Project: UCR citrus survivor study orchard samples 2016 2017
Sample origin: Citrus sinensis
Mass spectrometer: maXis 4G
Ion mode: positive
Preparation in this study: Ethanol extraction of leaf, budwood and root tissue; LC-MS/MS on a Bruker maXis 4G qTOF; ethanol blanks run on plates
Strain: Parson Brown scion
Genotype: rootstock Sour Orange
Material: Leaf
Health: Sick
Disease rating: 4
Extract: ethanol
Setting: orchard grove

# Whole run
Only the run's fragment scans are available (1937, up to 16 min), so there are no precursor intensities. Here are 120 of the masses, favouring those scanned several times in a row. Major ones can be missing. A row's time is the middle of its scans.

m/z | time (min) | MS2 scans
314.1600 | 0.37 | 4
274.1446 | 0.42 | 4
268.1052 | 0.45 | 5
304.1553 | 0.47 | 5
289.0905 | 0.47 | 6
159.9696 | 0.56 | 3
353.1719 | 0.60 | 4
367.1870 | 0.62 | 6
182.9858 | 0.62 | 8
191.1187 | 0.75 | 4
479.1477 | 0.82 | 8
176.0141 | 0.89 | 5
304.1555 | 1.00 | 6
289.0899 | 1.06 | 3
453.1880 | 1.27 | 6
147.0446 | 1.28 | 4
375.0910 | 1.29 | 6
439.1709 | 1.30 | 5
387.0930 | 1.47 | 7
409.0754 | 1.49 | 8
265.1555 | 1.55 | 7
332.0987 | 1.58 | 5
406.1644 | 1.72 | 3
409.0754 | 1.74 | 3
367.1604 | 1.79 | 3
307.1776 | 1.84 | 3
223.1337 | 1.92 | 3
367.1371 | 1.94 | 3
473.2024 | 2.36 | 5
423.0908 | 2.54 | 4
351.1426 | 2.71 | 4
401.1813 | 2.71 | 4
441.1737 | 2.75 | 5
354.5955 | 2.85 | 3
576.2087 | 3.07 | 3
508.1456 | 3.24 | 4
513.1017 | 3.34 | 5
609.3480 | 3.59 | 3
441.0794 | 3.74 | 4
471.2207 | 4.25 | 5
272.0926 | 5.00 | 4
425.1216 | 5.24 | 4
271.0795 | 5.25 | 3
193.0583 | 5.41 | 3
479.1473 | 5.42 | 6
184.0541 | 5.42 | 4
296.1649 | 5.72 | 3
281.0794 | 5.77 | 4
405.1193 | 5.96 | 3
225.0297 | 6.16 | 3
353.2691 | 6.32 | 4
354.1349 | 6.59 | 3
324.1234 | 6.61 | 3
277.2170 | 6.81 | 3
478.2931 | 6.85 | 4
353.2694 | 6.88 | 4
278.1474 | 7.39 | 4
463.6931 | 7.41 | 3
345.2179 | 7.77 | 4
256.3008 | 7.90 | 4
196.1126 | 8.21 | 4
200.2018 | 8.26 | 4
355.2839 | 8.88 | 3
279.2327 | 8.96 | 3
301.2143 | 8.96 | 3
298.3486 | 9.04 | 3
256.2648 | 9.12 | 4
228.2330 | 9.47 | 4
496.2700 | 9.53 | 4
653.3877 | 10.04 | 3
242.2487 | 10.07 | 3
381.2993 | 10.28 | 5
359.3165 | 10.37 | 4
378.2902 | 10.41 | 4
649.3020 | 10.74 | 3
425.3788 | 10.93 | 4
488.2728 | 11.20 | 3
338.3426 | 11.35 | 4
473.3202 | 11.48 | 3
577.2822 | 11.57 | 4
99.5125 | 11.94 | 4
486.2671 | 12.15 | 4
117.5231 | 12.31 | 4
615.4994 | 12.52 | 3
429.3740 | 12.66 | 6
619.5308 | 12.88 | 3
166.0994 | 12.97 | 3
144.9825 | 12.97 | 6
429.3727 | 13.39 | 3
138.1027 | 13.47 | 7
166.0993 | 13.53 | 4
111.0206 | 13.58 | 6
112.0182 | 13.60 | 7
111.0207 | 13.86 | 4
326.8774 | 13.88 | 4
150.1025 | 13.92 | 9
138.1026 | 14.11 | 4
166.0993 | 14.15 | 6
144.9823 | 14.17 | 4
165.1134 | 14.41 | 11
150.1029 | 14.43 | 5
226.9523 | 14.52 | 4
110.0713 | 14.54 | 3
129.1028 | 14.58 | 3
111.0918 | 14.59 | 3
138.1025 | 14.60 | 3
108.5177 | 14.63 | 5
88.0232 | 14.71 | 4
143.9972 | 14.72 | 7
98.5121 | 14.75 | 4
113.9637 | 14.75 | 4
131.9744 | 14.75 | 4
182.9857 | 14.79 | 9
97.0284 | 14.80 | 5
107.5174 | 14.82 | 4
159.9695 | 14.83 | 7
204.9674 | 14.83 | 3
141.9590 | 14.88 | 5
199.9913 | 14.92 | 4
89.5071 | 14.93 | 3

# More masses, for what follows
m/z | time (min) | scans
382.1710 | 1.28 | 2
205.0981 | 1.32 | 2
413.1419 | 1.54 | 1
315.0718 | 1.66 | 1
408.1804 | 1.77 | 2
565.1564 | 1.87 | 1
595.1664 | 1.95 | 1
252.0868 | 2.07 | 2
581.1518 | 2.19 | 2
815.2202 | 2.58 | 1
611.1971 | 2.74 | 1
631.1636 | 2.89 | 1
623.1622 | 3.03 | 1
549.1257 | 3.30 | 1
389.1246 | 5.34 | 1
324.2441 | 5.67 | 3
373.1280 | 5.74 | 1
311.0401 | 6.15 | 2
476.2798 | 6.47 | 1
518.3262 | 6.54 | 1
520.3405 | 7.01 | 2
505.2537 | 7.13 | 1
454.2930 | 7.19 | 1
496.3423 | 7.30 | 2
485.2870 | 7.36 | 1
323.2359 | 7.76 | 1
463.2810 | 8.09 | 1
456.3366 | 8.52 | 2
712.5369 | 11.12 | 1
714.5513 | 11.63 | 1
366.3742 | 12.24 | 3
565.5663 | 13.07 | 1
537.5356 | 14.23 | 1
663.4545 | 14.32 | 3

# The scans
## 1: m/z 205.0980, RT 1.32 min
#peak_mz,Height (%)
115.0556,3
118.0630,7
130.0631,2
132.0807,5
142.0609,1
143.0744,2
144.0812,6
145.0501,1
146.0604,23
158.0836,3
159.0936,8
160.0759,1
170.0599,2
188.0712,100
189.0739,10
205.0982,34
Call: Level 2: Tryptophan | C11H12N2O2 | [M+H]+ | NC(Cc1c[nH]c2ccccc12)C(=O)O The spectrum does not separate it from O=C(O)CNCc1c[nH]c2ccccc12.
Peak assignments: m/z 205.0982 C11H13N2O2+ precursor; m/z 188.0712 C11H10NO2+ (loss of NH3); m/z 170.0599 C11H8NO+ (loss of H2O + NH3); m/z 146.0604 C9H8NO+ (loss of C2H5NO); m/z 144.0812 C10H10N+ (loss of CH3NO2); m/z 132.0807 C9H10N+ (loss of C2H3NO2)

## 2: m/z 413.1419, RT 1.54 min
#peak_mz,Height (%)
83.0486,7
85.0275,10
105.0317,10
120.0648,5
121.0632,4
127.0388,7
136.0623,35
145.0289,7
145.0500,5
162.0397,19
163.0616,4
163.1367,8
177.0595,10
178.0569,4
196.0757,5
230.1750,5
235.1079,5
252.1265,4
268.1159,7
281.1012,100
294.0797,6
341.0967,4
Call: [M+H]+ of C15H20N6O8, probably N6-Threonylcarbamoyladenosine, CC(O)C(NC(=O)Nc1ncnc2c1ncn2C1OC(CO)C(O)C1O)C(=O)O.
Structure candidates for C15H20N6O8 [M+H]+, most likely first: N6-Threonylcarbamoyladenosine, CC(O)C(NC(=O)Nc1ncnc2c1ncn2C1OC(CO)C(O)C1O)C(=O)O (75%); CC(O)C(NC(=O)Nc1ncnc2c1ncn2C1(CO)OCC(O)C1O)C(=O)O (3%); none of these (22%)
Peak assignments: m/z 235.1079 C12H15N2O3+ (loss of C3H6N4O5); m/z 145.0289 C9H5O2+; m/z 136.0623 C5H6N5+ protonated adenine; m/z 127.0388 C6H7O3+; m/z 120.0648 C4H10NO3+; m/z 85.0275 C4H5O2+; m/z 83.0486 C5H7O+

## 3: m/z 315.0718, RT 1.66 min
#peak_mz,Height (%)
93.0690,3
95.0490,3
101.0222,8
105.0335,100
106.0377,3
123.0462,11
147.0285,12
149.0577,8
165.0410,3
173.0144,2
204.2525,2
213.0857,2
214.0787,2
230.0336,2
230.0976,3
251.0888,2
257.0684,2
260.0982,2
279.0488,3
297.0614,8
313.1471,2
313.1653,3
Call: Tentatively 2-benzoyloxy-3,4,5-trihydroxyhexanedioic acid, O=C(OC(C(=O)O)C(O)C(O)C(O)C(=O)O)c1ccccc1 (C13H14O9, [M+H]+).
Structure candidates for C13H14O9 [M+H]+, most likely first: 2-benzoyloxy-3,4,5-trihydroxyhexanedioic acid, O=C(OC(C(=O)O)C(O)C(O)C(O)C(=O)O)c1ccccc1 (62%); none of these (38%)
Peak assignments: m/z 297.0614 C13H13O8+ (loss of H2O); m/z 147.0285 C5H7O5+ (loss of C8H8O4); m/z 105.0335 C7H5O+; m/z 101.0222 C4H5O3+

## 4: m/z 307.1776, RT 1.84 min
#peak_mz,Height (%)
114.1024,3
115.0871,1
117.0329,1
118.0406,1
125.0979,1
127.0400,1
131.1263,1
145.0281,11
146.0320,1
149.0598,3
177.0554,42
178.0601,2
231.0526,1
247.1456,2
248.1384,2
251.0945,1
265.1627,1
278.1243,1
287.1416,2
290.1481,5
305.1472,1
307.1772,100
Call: Formula C15H22N4O3, ion [M+H]+. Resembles Feruloyl agmatine (COc1cc(C=CC(=O)NCCCCN=C(N)N)ccc1O) but not peak for peak; possibly an isomer.
Peak assignments: m/z 307.1772 C15H23N4O3+ precursor; m/z 290.1481 C15H20N3O3+ (loss of NH3); m/z 247.1456 C14H19N2O2+ (loss of CH4N2O); m/z 177.0554 C10H9O3+ (loss of C5H14N4); m/z 149.0598 C9H9O2+ (loss of C6H14N4O); m/z 145.0281 C9H5O2+ (loss of C6H18N4O); m/z 117.0329 C8H5O+ (loss of C7H18N4O2); m/z 115.0871 C5H11N2O+ (loss of C10H12N2O2); m/z 114.1024 C5H12N3+ (loss of C10H11NO3)

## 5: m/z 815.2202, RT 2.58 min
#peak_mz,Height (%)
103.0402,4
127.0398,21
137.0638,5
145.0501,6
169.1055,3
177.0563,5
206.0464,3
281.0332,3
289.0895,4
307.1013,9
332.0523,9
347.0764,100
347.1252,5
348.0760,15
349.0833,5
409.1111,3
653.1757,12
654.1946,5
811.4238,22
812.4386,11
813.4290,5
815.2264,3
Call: [M+H]+ of C35H42O22; a weak lead is COc1cc(-c2oc3c(OC)c(O)cc(O)c3c(=O)c2OC2OC(COC(=O)CC(C)(O)CC(=O)OC3OC(CO)C(O)C(O)C3O)C(O)C(O)C2O)ccc1O or something close to it.
Peak assignments: m/z 815.2264 C35H43O22+ precursor; m/z 347.1252 C22H19O4+; m/z 347.0764 C17H15O8+; m/z 307.1013 C12H19O9+; m/z 289.0895 C12H17O8+; m/z 145.0501 C6H9O4+; m/z 127.0398 C6H7O3+; m/z 103.0402 C4H7O3+

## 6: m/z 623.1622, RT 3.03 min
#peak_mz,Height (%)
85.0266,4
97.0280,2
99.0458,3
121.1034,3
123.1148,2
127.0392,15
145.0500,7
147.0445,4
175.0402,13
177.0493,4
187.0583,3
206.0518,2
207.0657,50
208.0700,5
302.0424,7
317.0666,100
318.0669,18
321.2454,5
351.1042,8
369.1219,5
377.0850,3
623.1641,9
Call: [M+H]+ of C28H30O16; a weak lead is COc1cc(-c2oc3cc(O)cc(O)c3c(=O)c2OC2OC(COC(=O)CC(C)(O)CC(=O)O)C(O)C(O)C2O)ccc1O or something close to it.
Peak assignments: m/z 623.1641 C28H31O16+ precursor; m/z 351.1042 C17H19O8+; m/z 317.0666 C16H13O7+; m/z 207.0657 C11H11O4+; m/z 175.0402 C10H7O3+; m/z 145.0500 C6H9O4+; m/z 127.0392 C6H7O3+

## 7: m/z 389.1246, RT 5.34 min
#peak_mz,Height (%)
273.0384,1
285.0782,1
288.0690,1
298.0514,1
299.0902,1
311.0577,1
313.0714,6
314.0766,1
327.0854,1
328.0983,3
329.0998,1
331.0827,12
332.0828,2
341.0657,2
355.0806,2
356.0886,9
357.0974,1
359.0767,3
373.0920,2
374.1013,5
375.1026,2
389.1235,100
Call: Formula C20H20O8, ion [M+H]+. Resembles Artemetin (COc1ccc(-c2oc3cc(OC)c(OC)c(O)c3c(=O)c2OC)cc1OC) but not peak for peak; possibly an isomer.
Peak assignments: m/z 389.1235 C20H21O8+ precursor; m/z 373.0920 C19H17O8+ (loss of CH4); m/z 359.0767 C18H15O8+ (loss of C2H6); m/z 355.0806 C19H15O7+; m/z 341.0657 C18H13O7+; m/z 331.0827 C17H15O7+ (loss of C3H6O); m/z 327.0854 C18H15O6+ (loss of C2H6O2); m/z 313.0714 C17H13O6+ (loss of C3H8O2); m/z 299.0902 C17H15O5+ (loss of C3H6O3)

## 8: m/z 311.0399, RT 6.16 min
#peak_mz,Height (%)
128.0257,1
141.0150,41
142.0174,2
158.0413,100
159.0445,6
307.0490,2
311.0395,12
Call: C14H9ClF2N2O2, seen as [M+H]+; assigned to Diflubenzuron, O=C(NC(=O)c1c(F)cccc1F)Nc1ccc(Cl)cc1. Likely class: Benzene and substituted derivatives.
Structure candidates for C14H9ClF2N2O2 [M+H]+, most likely first: Diflubenzuron, O=C(NC(=O)c1c(F)cccc1F)Nc1ccc(Cl)cc1 (93%); none of these (7%)
Peak assignments: m/z 311.0395 C14H10ClF2N2O2+ precursor; m/z 158.0413 C7H6F2NO+ (loss of C7H4ClNO); m/z 141.0150 C7H3F2O+ (loss of C7H7ClN2O)

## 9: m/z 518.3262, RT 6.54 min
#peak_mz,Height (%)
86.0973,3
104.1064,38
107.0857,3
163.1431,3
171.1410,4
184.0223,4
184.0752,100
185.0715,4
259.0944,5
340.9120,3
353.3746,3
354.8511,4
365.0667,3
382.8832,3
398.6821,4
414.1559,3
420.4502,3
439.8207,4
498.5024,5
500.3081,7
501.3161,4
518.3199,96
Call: [M+H]+ of LPC 18:3, C26H48NO7P (rule-based lipid annotation).
Peak assignments: m/z 518.3199 C26H49NO7P+ precursor; m/z 184.0752 C12H10NO+; m/z 104.1064 C5H14NO+

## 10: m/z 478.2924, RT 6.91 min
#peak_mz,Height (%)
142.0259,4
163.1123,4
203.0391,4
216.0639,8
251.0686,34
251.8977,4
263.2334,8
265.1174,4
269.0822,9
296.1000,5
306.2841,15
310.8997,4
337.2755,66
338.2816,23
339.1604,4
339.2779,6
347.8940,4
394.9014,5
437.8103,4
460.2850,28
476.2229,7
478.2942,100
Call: lysophosphatidylethanolamine; LPE 18:2; C23H44NO7P; [M+H]+. Double-bond position and branching are not determined.
Peak assignments: m/z 478.2942 C23H45NO7P+ precursor; m/z 460.2850 C23H43NO6P+ (loss of H2O); m/z 337.2755 C21H37O3+ (loss of C2H8NO4P); m/z 265.1174 C11H22O5P+; m/z 163.1123 C11H15O+; m/z 142.0259 C2H9NO4P+

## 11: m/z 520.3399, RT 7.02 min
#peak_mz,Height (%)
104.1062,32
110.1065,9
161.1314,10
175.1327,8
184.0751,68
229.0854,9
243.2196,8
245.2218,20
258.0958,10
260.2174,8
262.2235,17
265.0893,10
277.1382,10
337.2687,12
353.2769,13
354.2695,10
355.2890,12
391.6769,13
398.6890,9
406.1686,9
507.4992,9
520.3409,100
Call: Level 3: LPC 18:2 | C26H50NO7P | [M+H]+.
Peak assignments: m/z 520.3409 C26H51NO7P+ precursor; m/z 229.0854 C14H13O3+; m/z 184.0751 C12H10NO+; m/z 175.1327 C9H19O3+; m/z 161.1314 C12H17+; m/z 104.1062 C5H14NO+

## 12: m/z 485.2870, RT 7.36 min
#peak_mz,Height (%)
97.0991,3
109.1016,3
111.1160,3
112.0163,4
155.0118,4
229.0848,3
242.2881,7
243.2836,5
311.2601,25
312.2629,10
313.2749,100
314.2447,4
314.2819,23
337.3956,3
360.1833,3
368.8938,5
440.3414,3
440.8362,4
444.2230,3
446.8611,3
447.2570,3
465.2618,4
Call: Likely the lipid LPG 16:0 (C22H45O9P, [M+H]+).
Peak assignments: m/z 313.2749 C19H37O3+ (loss of C3H9O6P); m/z 311.2601 C19H35O3+

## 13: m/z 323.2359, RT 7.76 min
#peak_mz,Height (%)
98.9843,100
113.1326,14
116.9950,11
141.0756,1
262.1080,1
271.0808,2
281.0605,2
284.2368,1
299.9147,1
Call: Tentatively Bis(2-ethylhexyl) phosphate, CCCCC(CC)COP(=O)(O)OCC(CC)CCCC (C16H35O4P, [M+H]+). Likely class: Organic phosphoric acids and derivatives.
Structure candidates for C16H35O4P [M+H]+, most likely first: Bis(2-ethylhexyl) phosphate, CCCCC(CC)COP(=O)(O)OCC(CC)CCCC (62%); none of these (38%)
Peak assignments: m/z 113.1326 C8H17+; m/z 98.9843 H4O4P+

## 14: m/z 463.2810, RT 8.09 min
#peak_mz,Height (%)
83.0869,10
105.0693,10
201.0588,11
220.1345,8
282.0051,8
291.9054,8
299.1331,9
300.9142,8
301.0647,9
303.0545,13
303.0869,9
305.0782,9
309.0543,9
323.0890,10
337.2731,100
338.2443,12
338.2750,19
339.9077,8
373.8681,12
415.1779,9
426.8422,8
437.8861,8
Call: Likely CCCCCC=CCC=CCCCCCCCC(=O)OCC(O)COP(=O)(O)OCC or a close isomer (C23H43O7P, [M+H]+).
Peak assignments: m/z 337.2731 C21H37O3+ (loss of C2H7O4P); m/z 105.0693 C8H9+; m/z 83.0869 C6H11+

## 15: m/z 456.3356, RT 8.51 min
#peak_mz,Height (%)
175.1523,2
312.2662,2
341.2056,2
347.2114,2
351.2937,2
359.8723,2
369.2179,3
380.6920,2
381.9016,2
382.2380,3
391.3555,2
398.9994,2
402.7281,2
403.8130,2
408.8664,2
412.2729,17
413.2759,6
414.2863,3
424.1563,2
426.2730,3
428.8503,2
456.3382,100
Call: [M]+ of C31H42N3, probably ethyl violet, CCN(CC)c1ccc(C(=C2C=CC(=[N+](CC)CC)C=C2)c2ccc(N(CC)CC)cc2)cc1.

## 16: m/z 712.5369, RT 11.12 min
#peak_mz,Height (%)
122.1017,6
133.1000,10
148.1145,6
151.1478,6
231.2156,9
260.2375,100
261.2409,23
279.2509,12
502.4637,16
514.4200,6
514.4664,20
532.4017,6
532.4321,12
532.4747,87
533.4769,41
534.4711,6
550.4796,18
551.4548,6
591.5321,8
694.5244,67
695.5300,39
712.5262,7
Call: Tentatively the lipid HexCer 34:3;O3 (C40H73NO9, [M+H]+).
Peak assignments: m/z 712.5262 C40H74NO9+ precursor; m/z 694.5244 C40H72NO8+ (loss of H2O); m/z 591.5321 C38H71O4+ (loss of C2H3NO5); m/z 550.4796 C34H64NO4+ (loss of C6H10O5); m/z 534.4711 C30H64NO6+ (loss of C10H10O3); m/z 532.4747 C34H62NO3+ (loss of C6H12O6); m/z 502.4637 C33H60NO2+; m/z 260.2375 C18H30N+; m/z 151.1478 C11H19+; m/z 133.1000 C10H13+

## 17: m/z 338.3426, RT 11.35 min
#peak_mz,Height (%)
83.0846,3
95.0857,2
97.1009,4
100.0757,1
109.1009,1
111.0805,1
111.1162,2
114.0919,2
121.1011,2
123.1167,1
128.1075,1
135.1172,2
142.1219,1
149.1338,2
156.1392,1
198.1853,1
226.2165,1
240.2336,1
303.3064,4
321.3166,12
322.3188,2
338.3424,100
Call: FA 22:1 amide, C22H43NO, [M+H]+ (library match).
Peak assignments: m/z 338.3424 C22H44NO+ precursor; m/z 321.3166 C22H41O+ (loss of NH3); m/z 303.3064 C22H39+ (loss of H2O + NH3); m/z 240.2336 C15H30NO+ (loss of C7H14); m/z 226.2165 C14H28NO+ (loss of C8H16); m/z 198.1853 C12H24NO+ (loss of C10H20); m/z 156.1392 C9H18NO+ (loss of C13H26); m/z 142.1219 C8H16NO+ (loss of C14H28); m/z 135.1172 C10H15+; m/z 128.1075 C7H14NO+; m/z 123.1167 C9H15+; m/z 121.1011 C9H13+; m/z 114.0919 C6H12NO+; m/z 111.1162 C8H15+; m/z 111.0805 C7H11O+; m/z 109.1009 C8H13+; m/z 100.0757 C5H10NO+; m/z 97.1009 C7H13+; m/z 95.0857 C7H11+; m/z 83.0846 C6H11+

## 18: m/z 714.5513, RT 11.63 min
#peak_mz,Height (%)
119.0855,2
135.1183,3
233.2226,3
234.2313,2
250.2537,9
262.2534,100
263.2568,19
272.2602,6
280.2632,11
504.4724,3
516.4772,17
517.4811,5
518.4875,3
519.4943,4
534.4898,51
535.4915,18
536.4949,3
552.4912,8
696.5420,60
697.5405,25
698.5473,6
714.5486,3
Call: Tentatively the lipid HexCer 34:2;O3 (C40H75NO9, [M+H]+).
Peak assignments: m/z 714.5486 C40H76NO9+ precursor; m/z 696.5420 C40H74NO8+ (loss of H2O); m/z 534.4898 C34H64NO3+ (loss of C6H12O6); m/z 519.4943 C38H63+; m/z 516.4772 C34H62NO2+ (loss of C6H14O7); m/z 280.2632 C18H34NO+; m/z 272.2602 C16H34NO2+; m/z 262.2534 C18H32N+; m/z 250.2537 C17H32N+

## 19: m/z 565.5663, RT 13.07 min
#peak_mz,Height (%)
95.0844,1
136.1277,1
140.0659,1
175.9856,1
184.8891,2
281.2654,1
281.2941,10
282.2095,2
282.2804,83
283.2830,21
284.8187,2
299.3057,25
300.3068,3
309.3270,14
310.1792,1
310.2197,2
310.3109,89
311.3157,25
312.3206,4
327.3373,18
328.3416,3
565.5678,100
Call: Likely N-[2-(hexadecanoylamino)ethyl]octadecanamide, CCCCCCCCCCCCCCCCCC(=O)NCCNC(=O)CCCCCCCCCCCCCCC or a close isomer (C36H72N2O2, [M+H]+).
Peak assignments: m/z 565.5678 C36H73N2O2+ precursor; m/z 327.3373 C20H43N2O+; m/z 310.3109 C20H40NO+; m/z 309.3270 C20H41N2+; m/z 299.3057 C18H39N2O+; m/z 282.2804 C18H36NO+; m/z 281.2941 C18H37N2+

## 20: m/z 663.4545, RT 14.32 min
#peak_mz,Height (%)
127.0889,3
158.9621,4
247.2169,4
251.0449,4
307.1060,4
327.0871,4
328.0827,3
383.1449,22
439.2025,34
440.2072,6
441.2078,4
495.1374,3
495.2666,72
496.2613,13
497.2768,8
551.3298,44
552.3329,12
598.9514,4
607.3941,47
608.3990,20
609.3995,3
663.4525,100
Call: C42H63O4P, [M+H]+: Tris(2,4-di-tert-butylphenyl)phosphate or an isomer (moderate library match). CC(C)(C)c1ccc(OP(=O)(Oc2ccc(C(C)(C)C)cc2C(C)(C)C)Oc2ccc(C(C)(C)C)cc2C(C)(C)C)c(C(C)(C)C)c1.
Peak assignments: m/z 663.4525 C42H64O4P+ precursor; m/z 607.3941 C38H56O4P+ (loss of C4H8); m/z 551.3298 C34H48O4P+ (loss of C8H16); m/z 497.2768 C30H42O4P+ (loss of C12H22); m/z 495.2666 C30H40O4P+ (loss of C12H24); m/z 439.2025 C26H32O4P+

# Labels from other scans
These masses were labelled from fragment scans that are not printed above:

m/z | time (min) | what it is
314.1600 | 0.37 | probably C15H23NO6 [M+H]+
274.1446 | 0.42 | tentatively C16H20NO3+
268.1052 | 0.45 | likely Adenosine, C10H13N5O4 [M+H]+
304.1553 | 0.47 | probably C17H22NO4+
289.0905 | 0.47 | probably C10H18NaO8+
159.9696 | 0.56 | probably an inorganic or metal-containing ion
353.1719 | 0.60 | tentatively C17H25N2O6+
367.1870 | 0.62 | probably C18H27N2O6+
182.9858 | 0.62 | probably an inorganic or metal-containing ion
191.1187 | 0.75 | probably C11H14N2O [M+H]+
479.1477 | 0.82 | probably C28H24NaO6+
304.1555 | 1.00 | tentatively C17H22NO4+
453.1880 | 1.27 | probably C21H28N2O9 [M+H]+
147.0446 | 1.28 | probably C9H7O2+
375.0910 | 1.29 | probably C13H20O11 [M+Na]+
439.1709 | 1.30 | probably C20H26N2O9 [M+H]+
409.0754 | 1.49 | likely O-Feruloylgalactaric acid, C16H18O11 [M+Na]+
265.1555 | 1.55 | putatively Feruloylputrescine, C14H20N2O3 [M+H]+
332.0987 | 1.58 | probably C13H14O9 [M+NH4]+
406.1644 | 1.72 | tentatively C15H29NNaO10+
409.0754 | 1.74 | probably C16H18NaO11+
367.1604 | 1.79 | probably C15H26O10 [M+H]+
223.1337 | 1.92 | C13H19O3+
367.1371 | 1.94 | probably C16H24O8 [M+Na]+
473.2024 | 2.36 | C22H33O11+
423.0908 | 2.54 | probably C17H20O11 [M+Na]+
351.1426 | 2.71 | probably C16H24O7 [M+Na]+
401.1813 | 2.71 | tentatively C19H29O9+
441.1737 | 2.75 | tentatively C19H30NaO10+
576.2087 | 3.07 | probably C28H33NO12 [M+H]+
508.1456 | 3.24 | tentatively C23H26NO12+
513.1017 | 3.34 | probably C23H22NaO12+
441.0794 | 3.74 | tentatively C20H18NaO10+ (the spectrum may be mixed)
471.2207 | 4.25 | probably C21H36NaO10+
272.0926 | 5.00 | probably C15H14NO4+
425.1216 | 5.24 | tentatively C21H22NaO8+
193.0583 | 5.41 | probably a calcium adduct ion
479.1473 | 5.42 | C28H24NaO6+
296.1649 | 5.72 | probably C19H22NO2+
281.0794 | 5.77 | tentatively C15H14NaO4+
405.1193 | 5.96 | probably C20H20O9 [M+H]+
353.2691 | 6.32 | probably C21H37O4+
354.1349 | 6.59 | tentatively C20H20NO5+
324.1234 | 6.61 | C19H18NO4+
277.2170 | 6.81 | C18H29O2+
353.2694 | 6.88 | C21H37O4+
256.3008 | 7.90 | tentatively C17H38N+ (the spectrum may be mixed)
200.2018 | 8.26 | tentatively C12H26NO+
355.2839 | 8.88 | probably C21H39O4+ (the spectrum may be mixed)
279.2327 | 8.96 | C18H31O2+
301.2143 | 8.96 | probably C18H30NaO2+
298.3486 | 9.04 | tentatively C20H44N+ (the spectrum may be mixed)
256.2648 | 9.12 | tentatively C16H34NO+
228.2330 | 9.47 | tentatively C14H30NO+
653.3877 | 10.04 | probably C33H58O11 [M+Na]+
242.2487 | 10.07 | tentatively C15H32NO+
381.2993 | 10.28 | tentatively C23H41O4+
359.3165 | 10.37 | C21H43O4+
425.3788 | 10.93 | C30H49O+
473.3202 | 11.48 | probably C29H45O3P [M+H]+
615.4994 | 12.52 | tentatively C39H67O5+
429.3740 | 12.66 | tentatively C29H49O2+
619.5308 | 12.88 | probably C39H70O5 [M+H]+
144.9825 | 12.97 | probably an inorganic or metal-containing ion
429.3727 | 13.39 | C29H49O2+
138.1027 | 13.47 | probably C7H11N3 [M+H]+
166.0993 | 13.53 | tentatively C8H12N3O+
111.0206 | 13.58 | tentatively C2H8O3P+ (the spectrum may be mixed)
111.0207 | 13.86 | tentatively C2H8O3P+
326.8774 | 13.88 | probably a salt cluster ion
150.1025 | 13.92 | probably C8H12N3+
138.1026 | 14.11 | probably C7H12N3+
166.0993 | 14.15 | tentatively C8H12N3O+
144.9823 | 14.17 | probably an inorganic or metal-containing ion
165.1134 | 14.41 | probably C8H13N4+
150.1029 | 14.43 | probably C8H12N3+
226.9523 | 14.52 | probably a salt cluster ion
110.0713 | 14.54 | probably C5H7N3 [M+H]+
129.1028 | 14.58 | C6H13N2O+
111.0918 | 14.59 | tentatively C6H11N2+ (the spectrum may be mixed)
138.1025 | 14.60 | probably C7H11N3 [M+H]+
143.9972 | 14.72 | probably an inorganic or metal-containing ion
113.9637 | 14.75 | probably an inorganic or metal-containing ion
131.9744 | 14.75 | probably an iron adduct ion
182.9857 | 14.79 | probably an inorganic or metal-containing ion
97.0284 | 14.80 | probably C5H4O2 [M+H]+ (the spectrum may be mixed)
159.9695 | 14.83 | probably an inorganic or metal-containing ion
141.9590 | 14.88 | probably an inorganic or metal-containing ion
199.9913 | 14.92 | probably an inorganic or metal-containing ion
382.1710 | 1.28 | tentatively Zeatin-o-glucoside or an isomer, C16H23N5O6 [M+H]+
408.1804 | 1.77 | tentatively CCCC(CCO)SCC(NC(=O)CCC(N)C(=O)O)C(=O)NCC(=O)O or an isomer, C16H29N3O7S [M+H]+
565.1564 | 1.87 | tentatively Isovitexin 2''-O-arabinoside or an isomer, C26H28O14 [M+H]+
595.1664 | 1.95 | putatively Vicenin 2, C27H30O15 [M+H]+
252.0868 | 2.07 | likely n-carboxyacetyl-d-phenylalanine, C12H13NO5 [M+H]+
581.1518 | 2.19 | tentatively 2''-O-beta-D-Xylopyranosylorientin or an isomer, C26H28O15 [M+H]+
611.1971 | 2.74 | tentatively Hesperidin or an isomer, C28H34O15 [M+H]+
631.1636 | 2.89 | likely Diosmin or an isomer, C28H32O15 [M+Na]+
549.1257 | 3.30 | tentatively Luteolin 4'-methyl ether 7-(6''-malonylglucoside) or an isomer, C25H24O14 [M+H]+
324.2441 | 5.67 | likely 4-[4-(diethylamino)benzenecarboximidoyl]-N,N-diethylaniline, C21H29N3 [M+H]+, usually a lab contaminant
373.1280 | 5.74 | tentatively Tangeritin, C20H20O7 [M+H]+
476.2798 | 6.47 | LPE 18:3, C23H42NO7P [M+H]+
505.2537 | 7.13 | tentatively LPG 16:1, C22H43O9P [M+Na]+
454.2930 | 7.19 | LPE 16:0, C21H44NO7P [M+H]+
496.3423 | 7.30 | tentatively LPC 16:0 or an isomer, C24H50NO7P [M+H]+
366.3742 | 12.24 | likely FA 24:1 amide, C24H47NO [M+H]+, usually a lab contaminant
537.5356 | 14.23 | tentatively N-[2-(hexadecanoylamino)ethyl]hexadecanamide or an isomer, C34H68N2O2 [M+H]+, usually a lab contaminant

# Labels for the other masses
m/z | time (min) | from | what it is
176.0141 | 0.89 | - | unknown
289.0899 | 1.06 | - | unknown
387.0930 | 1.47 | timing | probably [M+H]+ of the molecule that gives 409.0754 (likely O-Feruloylgalactaric acid)
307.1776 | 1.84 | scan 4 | tentatively Feruloyl agmatine or an isomer, C15H22N4O3 [M+H]+
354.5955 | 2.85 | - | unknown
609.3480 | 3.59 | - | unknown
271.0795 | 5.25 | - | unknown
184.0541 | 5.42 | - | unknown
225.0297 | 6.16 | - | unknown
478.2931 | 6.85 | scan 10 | LPE 18:2, C23H44NO7P [M+H]+
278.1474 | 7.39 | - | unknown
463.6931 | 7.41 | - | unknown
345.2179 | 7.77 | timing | probably [M+Na]+ of the molecule that gives 323.2359 (tentatively Bis(2-ethylhexyl) phosphate), usually a lab contaminant
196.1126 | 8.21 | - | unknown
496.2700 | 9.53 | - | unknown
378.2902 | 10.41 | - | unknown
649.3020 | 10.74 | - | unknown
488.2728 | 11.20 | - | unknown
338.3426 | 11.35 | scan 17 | putatively FA 22:1 amide, C22H43NO [M+H]+, usually a lab contaminant
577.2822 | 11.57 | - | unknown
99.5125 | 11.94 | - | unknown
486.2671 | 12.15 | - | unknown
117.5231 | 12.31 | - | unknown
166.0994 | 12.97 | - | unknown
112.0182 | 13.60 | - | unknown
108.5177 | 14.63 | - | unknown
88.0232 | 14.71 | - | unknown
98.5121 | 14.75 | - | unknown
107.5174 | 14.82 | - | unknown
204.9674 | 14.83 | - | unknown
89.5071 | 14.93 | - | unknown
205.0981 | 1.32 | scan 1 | putatively Tryptophan or an isomer, C11H12N2O2 [M+H]+
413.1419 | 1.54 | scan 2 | likely N6-Threonylcarbamoyladenosine, C15H20N6O8 [M+H]+
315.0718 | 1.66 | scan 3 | tentatively 2-benzoyloxy-3,4,5-trihydroxyhexanedioic acid, C13H14O9 [M+H]+
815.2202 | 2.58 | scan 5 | tentatively COc1cc(-c2oc3c(OC)c(O)cc(O)c3c(=O)c2OC2OC(COC(=O)CC(C)(O)CC(=O)OC3OC(CO)C(O)C(O)C3O)C(O)C(O)C2O)ccc1O or an isomer, C35H42O22 [M+H]+
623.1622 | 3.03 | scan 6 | tentatively COc1cc(-c2oc3cc(O)cc(O)c3c(=O)c2OC2OC(COC(=O)CC(C)(O)CC(=O)O)C(O)C(O)C2O)ccc1O or an isomer, C28H30O16 [M+H]+
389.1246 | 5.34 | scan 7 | tentatively Artemetin or an isomer, C20H20O8 [M+H]+
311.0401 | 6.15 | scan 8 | Diflubenzuron, C14H9ClF2N2O2 [M+H]+
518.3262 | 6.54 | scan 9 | LPC 18:3, C26H48NO7P [M+H]+
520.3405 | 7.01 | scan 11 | LPC 18:2, C26H50NO7P [M+H]+
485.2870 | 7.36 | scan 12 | likely LPG 16:0, C22H45O9P [M+H]+
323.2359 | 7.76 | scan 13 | tentatively Bis(2-ethylhexyl) phosphate, C16H35O4P [M+H]+, usually a lab contaminant
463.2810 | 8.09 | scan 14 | likely CCCCCC=CCC=CCCCCCCCC(=O)OCC(O)COP(=O)(O)OCC or an isomer, C23H43O7P [M+H]+
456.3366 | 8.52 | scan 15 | likely ethyl violet, C31H42N3 [M]+, usually a lab contaminant
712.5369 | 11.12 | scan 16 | tentatively HexCer 34:3;O3, C40H73NO9 [M+H]+
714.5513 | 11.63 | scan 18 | tentatively HexCer 34:2;O3, C40H75NO9 [M+H]+
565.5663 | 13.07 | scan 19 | likely N-[2-(hexadecanoylamino)ethyl]octadecanamide or an isomer, C36H72N2O2 [M+H]+, usually a lab contaminant
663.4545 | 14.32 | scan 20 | tentatively Tris(2,4-di-tert-butylphenyl)phosphate or an isomer, C42H63O4P [M+H]+, usually a lab contaminant

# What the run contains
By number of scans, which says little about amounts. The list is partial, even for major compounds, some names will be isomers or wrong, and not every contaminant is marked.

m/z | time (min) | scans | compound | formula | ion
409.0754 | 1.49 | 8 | likely O-Feruloylgalactaric acid | C16H18O11 | [M+Na]+
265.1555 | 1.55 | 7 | putatively Feruloylputrescine | C14H20N2O3 | [M+H]+
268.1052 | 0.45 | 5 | likely Adenosine | C10H13N5O4 | [M+H]+
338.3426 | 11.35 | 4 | putatively FA 22:1 amide, usually a lab contaminant | C22H43NO | [M+H]+
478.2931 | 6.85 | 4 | LPE 18:2 | C23H44NO7P | [M+H]+
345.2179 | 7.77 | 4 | tentatively Bis(2-ethylhexyl) phosphate, usually a lab contaminant | C16H35O4P | probably [M+Na]+
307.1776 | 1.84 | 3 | tentatively Feruloyl agmatine or an isomer | C15H22N4O3 | [M+H]+
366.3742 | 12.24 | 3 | likely FA 24:1 amide, usually a lab contaminant | C24H47NO | [M+H]+
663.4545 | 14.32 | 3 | tentatively Tris(2,4-di-tert-butylphenyl)phosphate or an isomer, usually a lab contaminant | C42H63O4P | [M+H]+
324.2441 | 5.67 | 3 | likely 4-[4-(diethylamino)benzenecarboximidoyl]-N,N-diethylaniline, usually a lab contaminant | C21H29N3 | [M+H]+
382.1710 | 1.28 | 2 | tentatively Zeatin-o-glucoside or an isomer | C16H23N5O6 | [M+H]+
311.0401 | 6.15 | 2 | Diflubenzuron | C14H9ClF2N2O2 | [M+H]+
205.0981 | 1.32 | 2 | putatively Tryptophan or an isomer | C11H12N2O2 | [M+H]+
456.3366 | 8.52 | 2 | likely ethyl violet, usually a lab contaminant | C31H42N3 | [M]+
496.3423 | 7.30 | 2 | tentatively LPC 16:0 or an isomer | C24H50NO7P | [M+H]+
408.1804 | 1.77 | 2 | tentatively CCCC(CCO)SCC(NC(=O)CCC(N)C(=O)O)C(=O)NCC(=O)O or an isomer | C16H29N3O7S | [M+H]+
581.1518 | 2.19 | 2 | tentatively 2''-O-beta-D-Xylopyranosylorientin or an isomer | C26H28O15 | [M+H]+
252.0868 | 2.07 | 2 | likely n-carboxyacetyl-d-phenylalanine | C12H13NO5 | [M+H]+
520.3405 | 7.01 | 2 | LPC 18:2 | C26H50NO7P | [M+H]+
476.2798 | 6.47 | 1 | LPE 18:3 | C23H42NO7P | [M+H]+
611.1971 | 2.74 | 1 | tentatively Hesperidin or an isomer | C28H34O15 | [M+H]+
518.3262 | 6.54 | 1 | LPC 18:3 | C26H48NO7P | [M+H]+
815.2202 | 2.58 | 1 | tentatively COc1cc(-c2oc3c(OC)c(O)cc(O)c3c(=O)c2OC2OC(COC(=O)CC(C)(O)CC(=O)OC3OC(CO)C(O)C(O)C3O)C(O)C(O)C2O)ccc1O or an isomer | C35H42O22 | [M+H]+
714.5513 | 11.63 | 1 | tentatively HexCer 34:2;O3 | C40H75NO9 | [M+H]+
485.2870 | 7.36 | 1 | likely LPG 16:0 | C22H45O9P | [M+H]+
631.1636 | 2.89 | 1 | likely Diosmin or an isomer | C28H32O15 | [M+Na]+
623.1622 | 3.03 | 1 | tentatively COc1cc(-c2oc3cc(O)cc(O)c3c(=O)c2OC2OC(COC(=O)CC(C)(O)CC(=O)O)C(O)C(O)C2O)ccc1O or an isomer | C28H30O16 | [M+H]+
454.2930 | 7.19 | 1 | LPE 16:0 | C21H44NO7P | [M+H]+
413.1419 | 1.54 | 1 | likely N6-Threonylcarbamoyladenosine | C15H20N6O8 | [M+H]+
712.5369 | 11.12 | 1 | tentatively HexCer 34:3;O3 | C40H73NO9 | [M+H]+
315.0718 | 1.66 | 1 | tentatively 2-benzoyloxy-3,4,5-trihydroxyhexanedioic acid | C13H14O9 | [M+H]+
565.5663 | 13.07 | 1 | likely N-[2-(hexadecanoylamino)ethyl]octadecanamide or an isomer, usually a lab contaminant | C36H72N2O2 | [M+H]+
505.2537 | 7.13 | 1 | tentatively LPG 16:1 | C22H43O9P | [M+Na]+
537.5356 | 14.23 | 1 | tentatively N-[2-(hexadecanoylamino)ethyl]hexadecanamide or an isomer, usually a lab contaminant | C34H68N2O2 | [M+H]+
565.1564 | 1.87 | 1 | tentatively Isovitexin 2''-O-arabinoside or an isomer | C26H28O14 | [M+H]+
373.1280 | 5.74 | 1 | tentatively Tangeritin | C20H20O7 | [M+H]+
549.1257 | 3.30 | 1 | tentatively Luteolin 4'-methyl ether 7-(6''-malonylglucoside) or an isomer | C25H24O14 | [M+H]+
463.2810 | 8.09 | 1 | likely CCCCCC=CCC=CCCCCCCCC(=O)OCC(O)COP(=O)(O)OCC or an isomer | C23H43O7P | [M+H]+
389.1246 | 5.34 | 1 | tentatively Artemetin or an isomer | C20H20O8 | [M+H]+
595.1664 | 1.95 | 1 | putatively Vicenin 2 | C27H30O15 | [M+H]+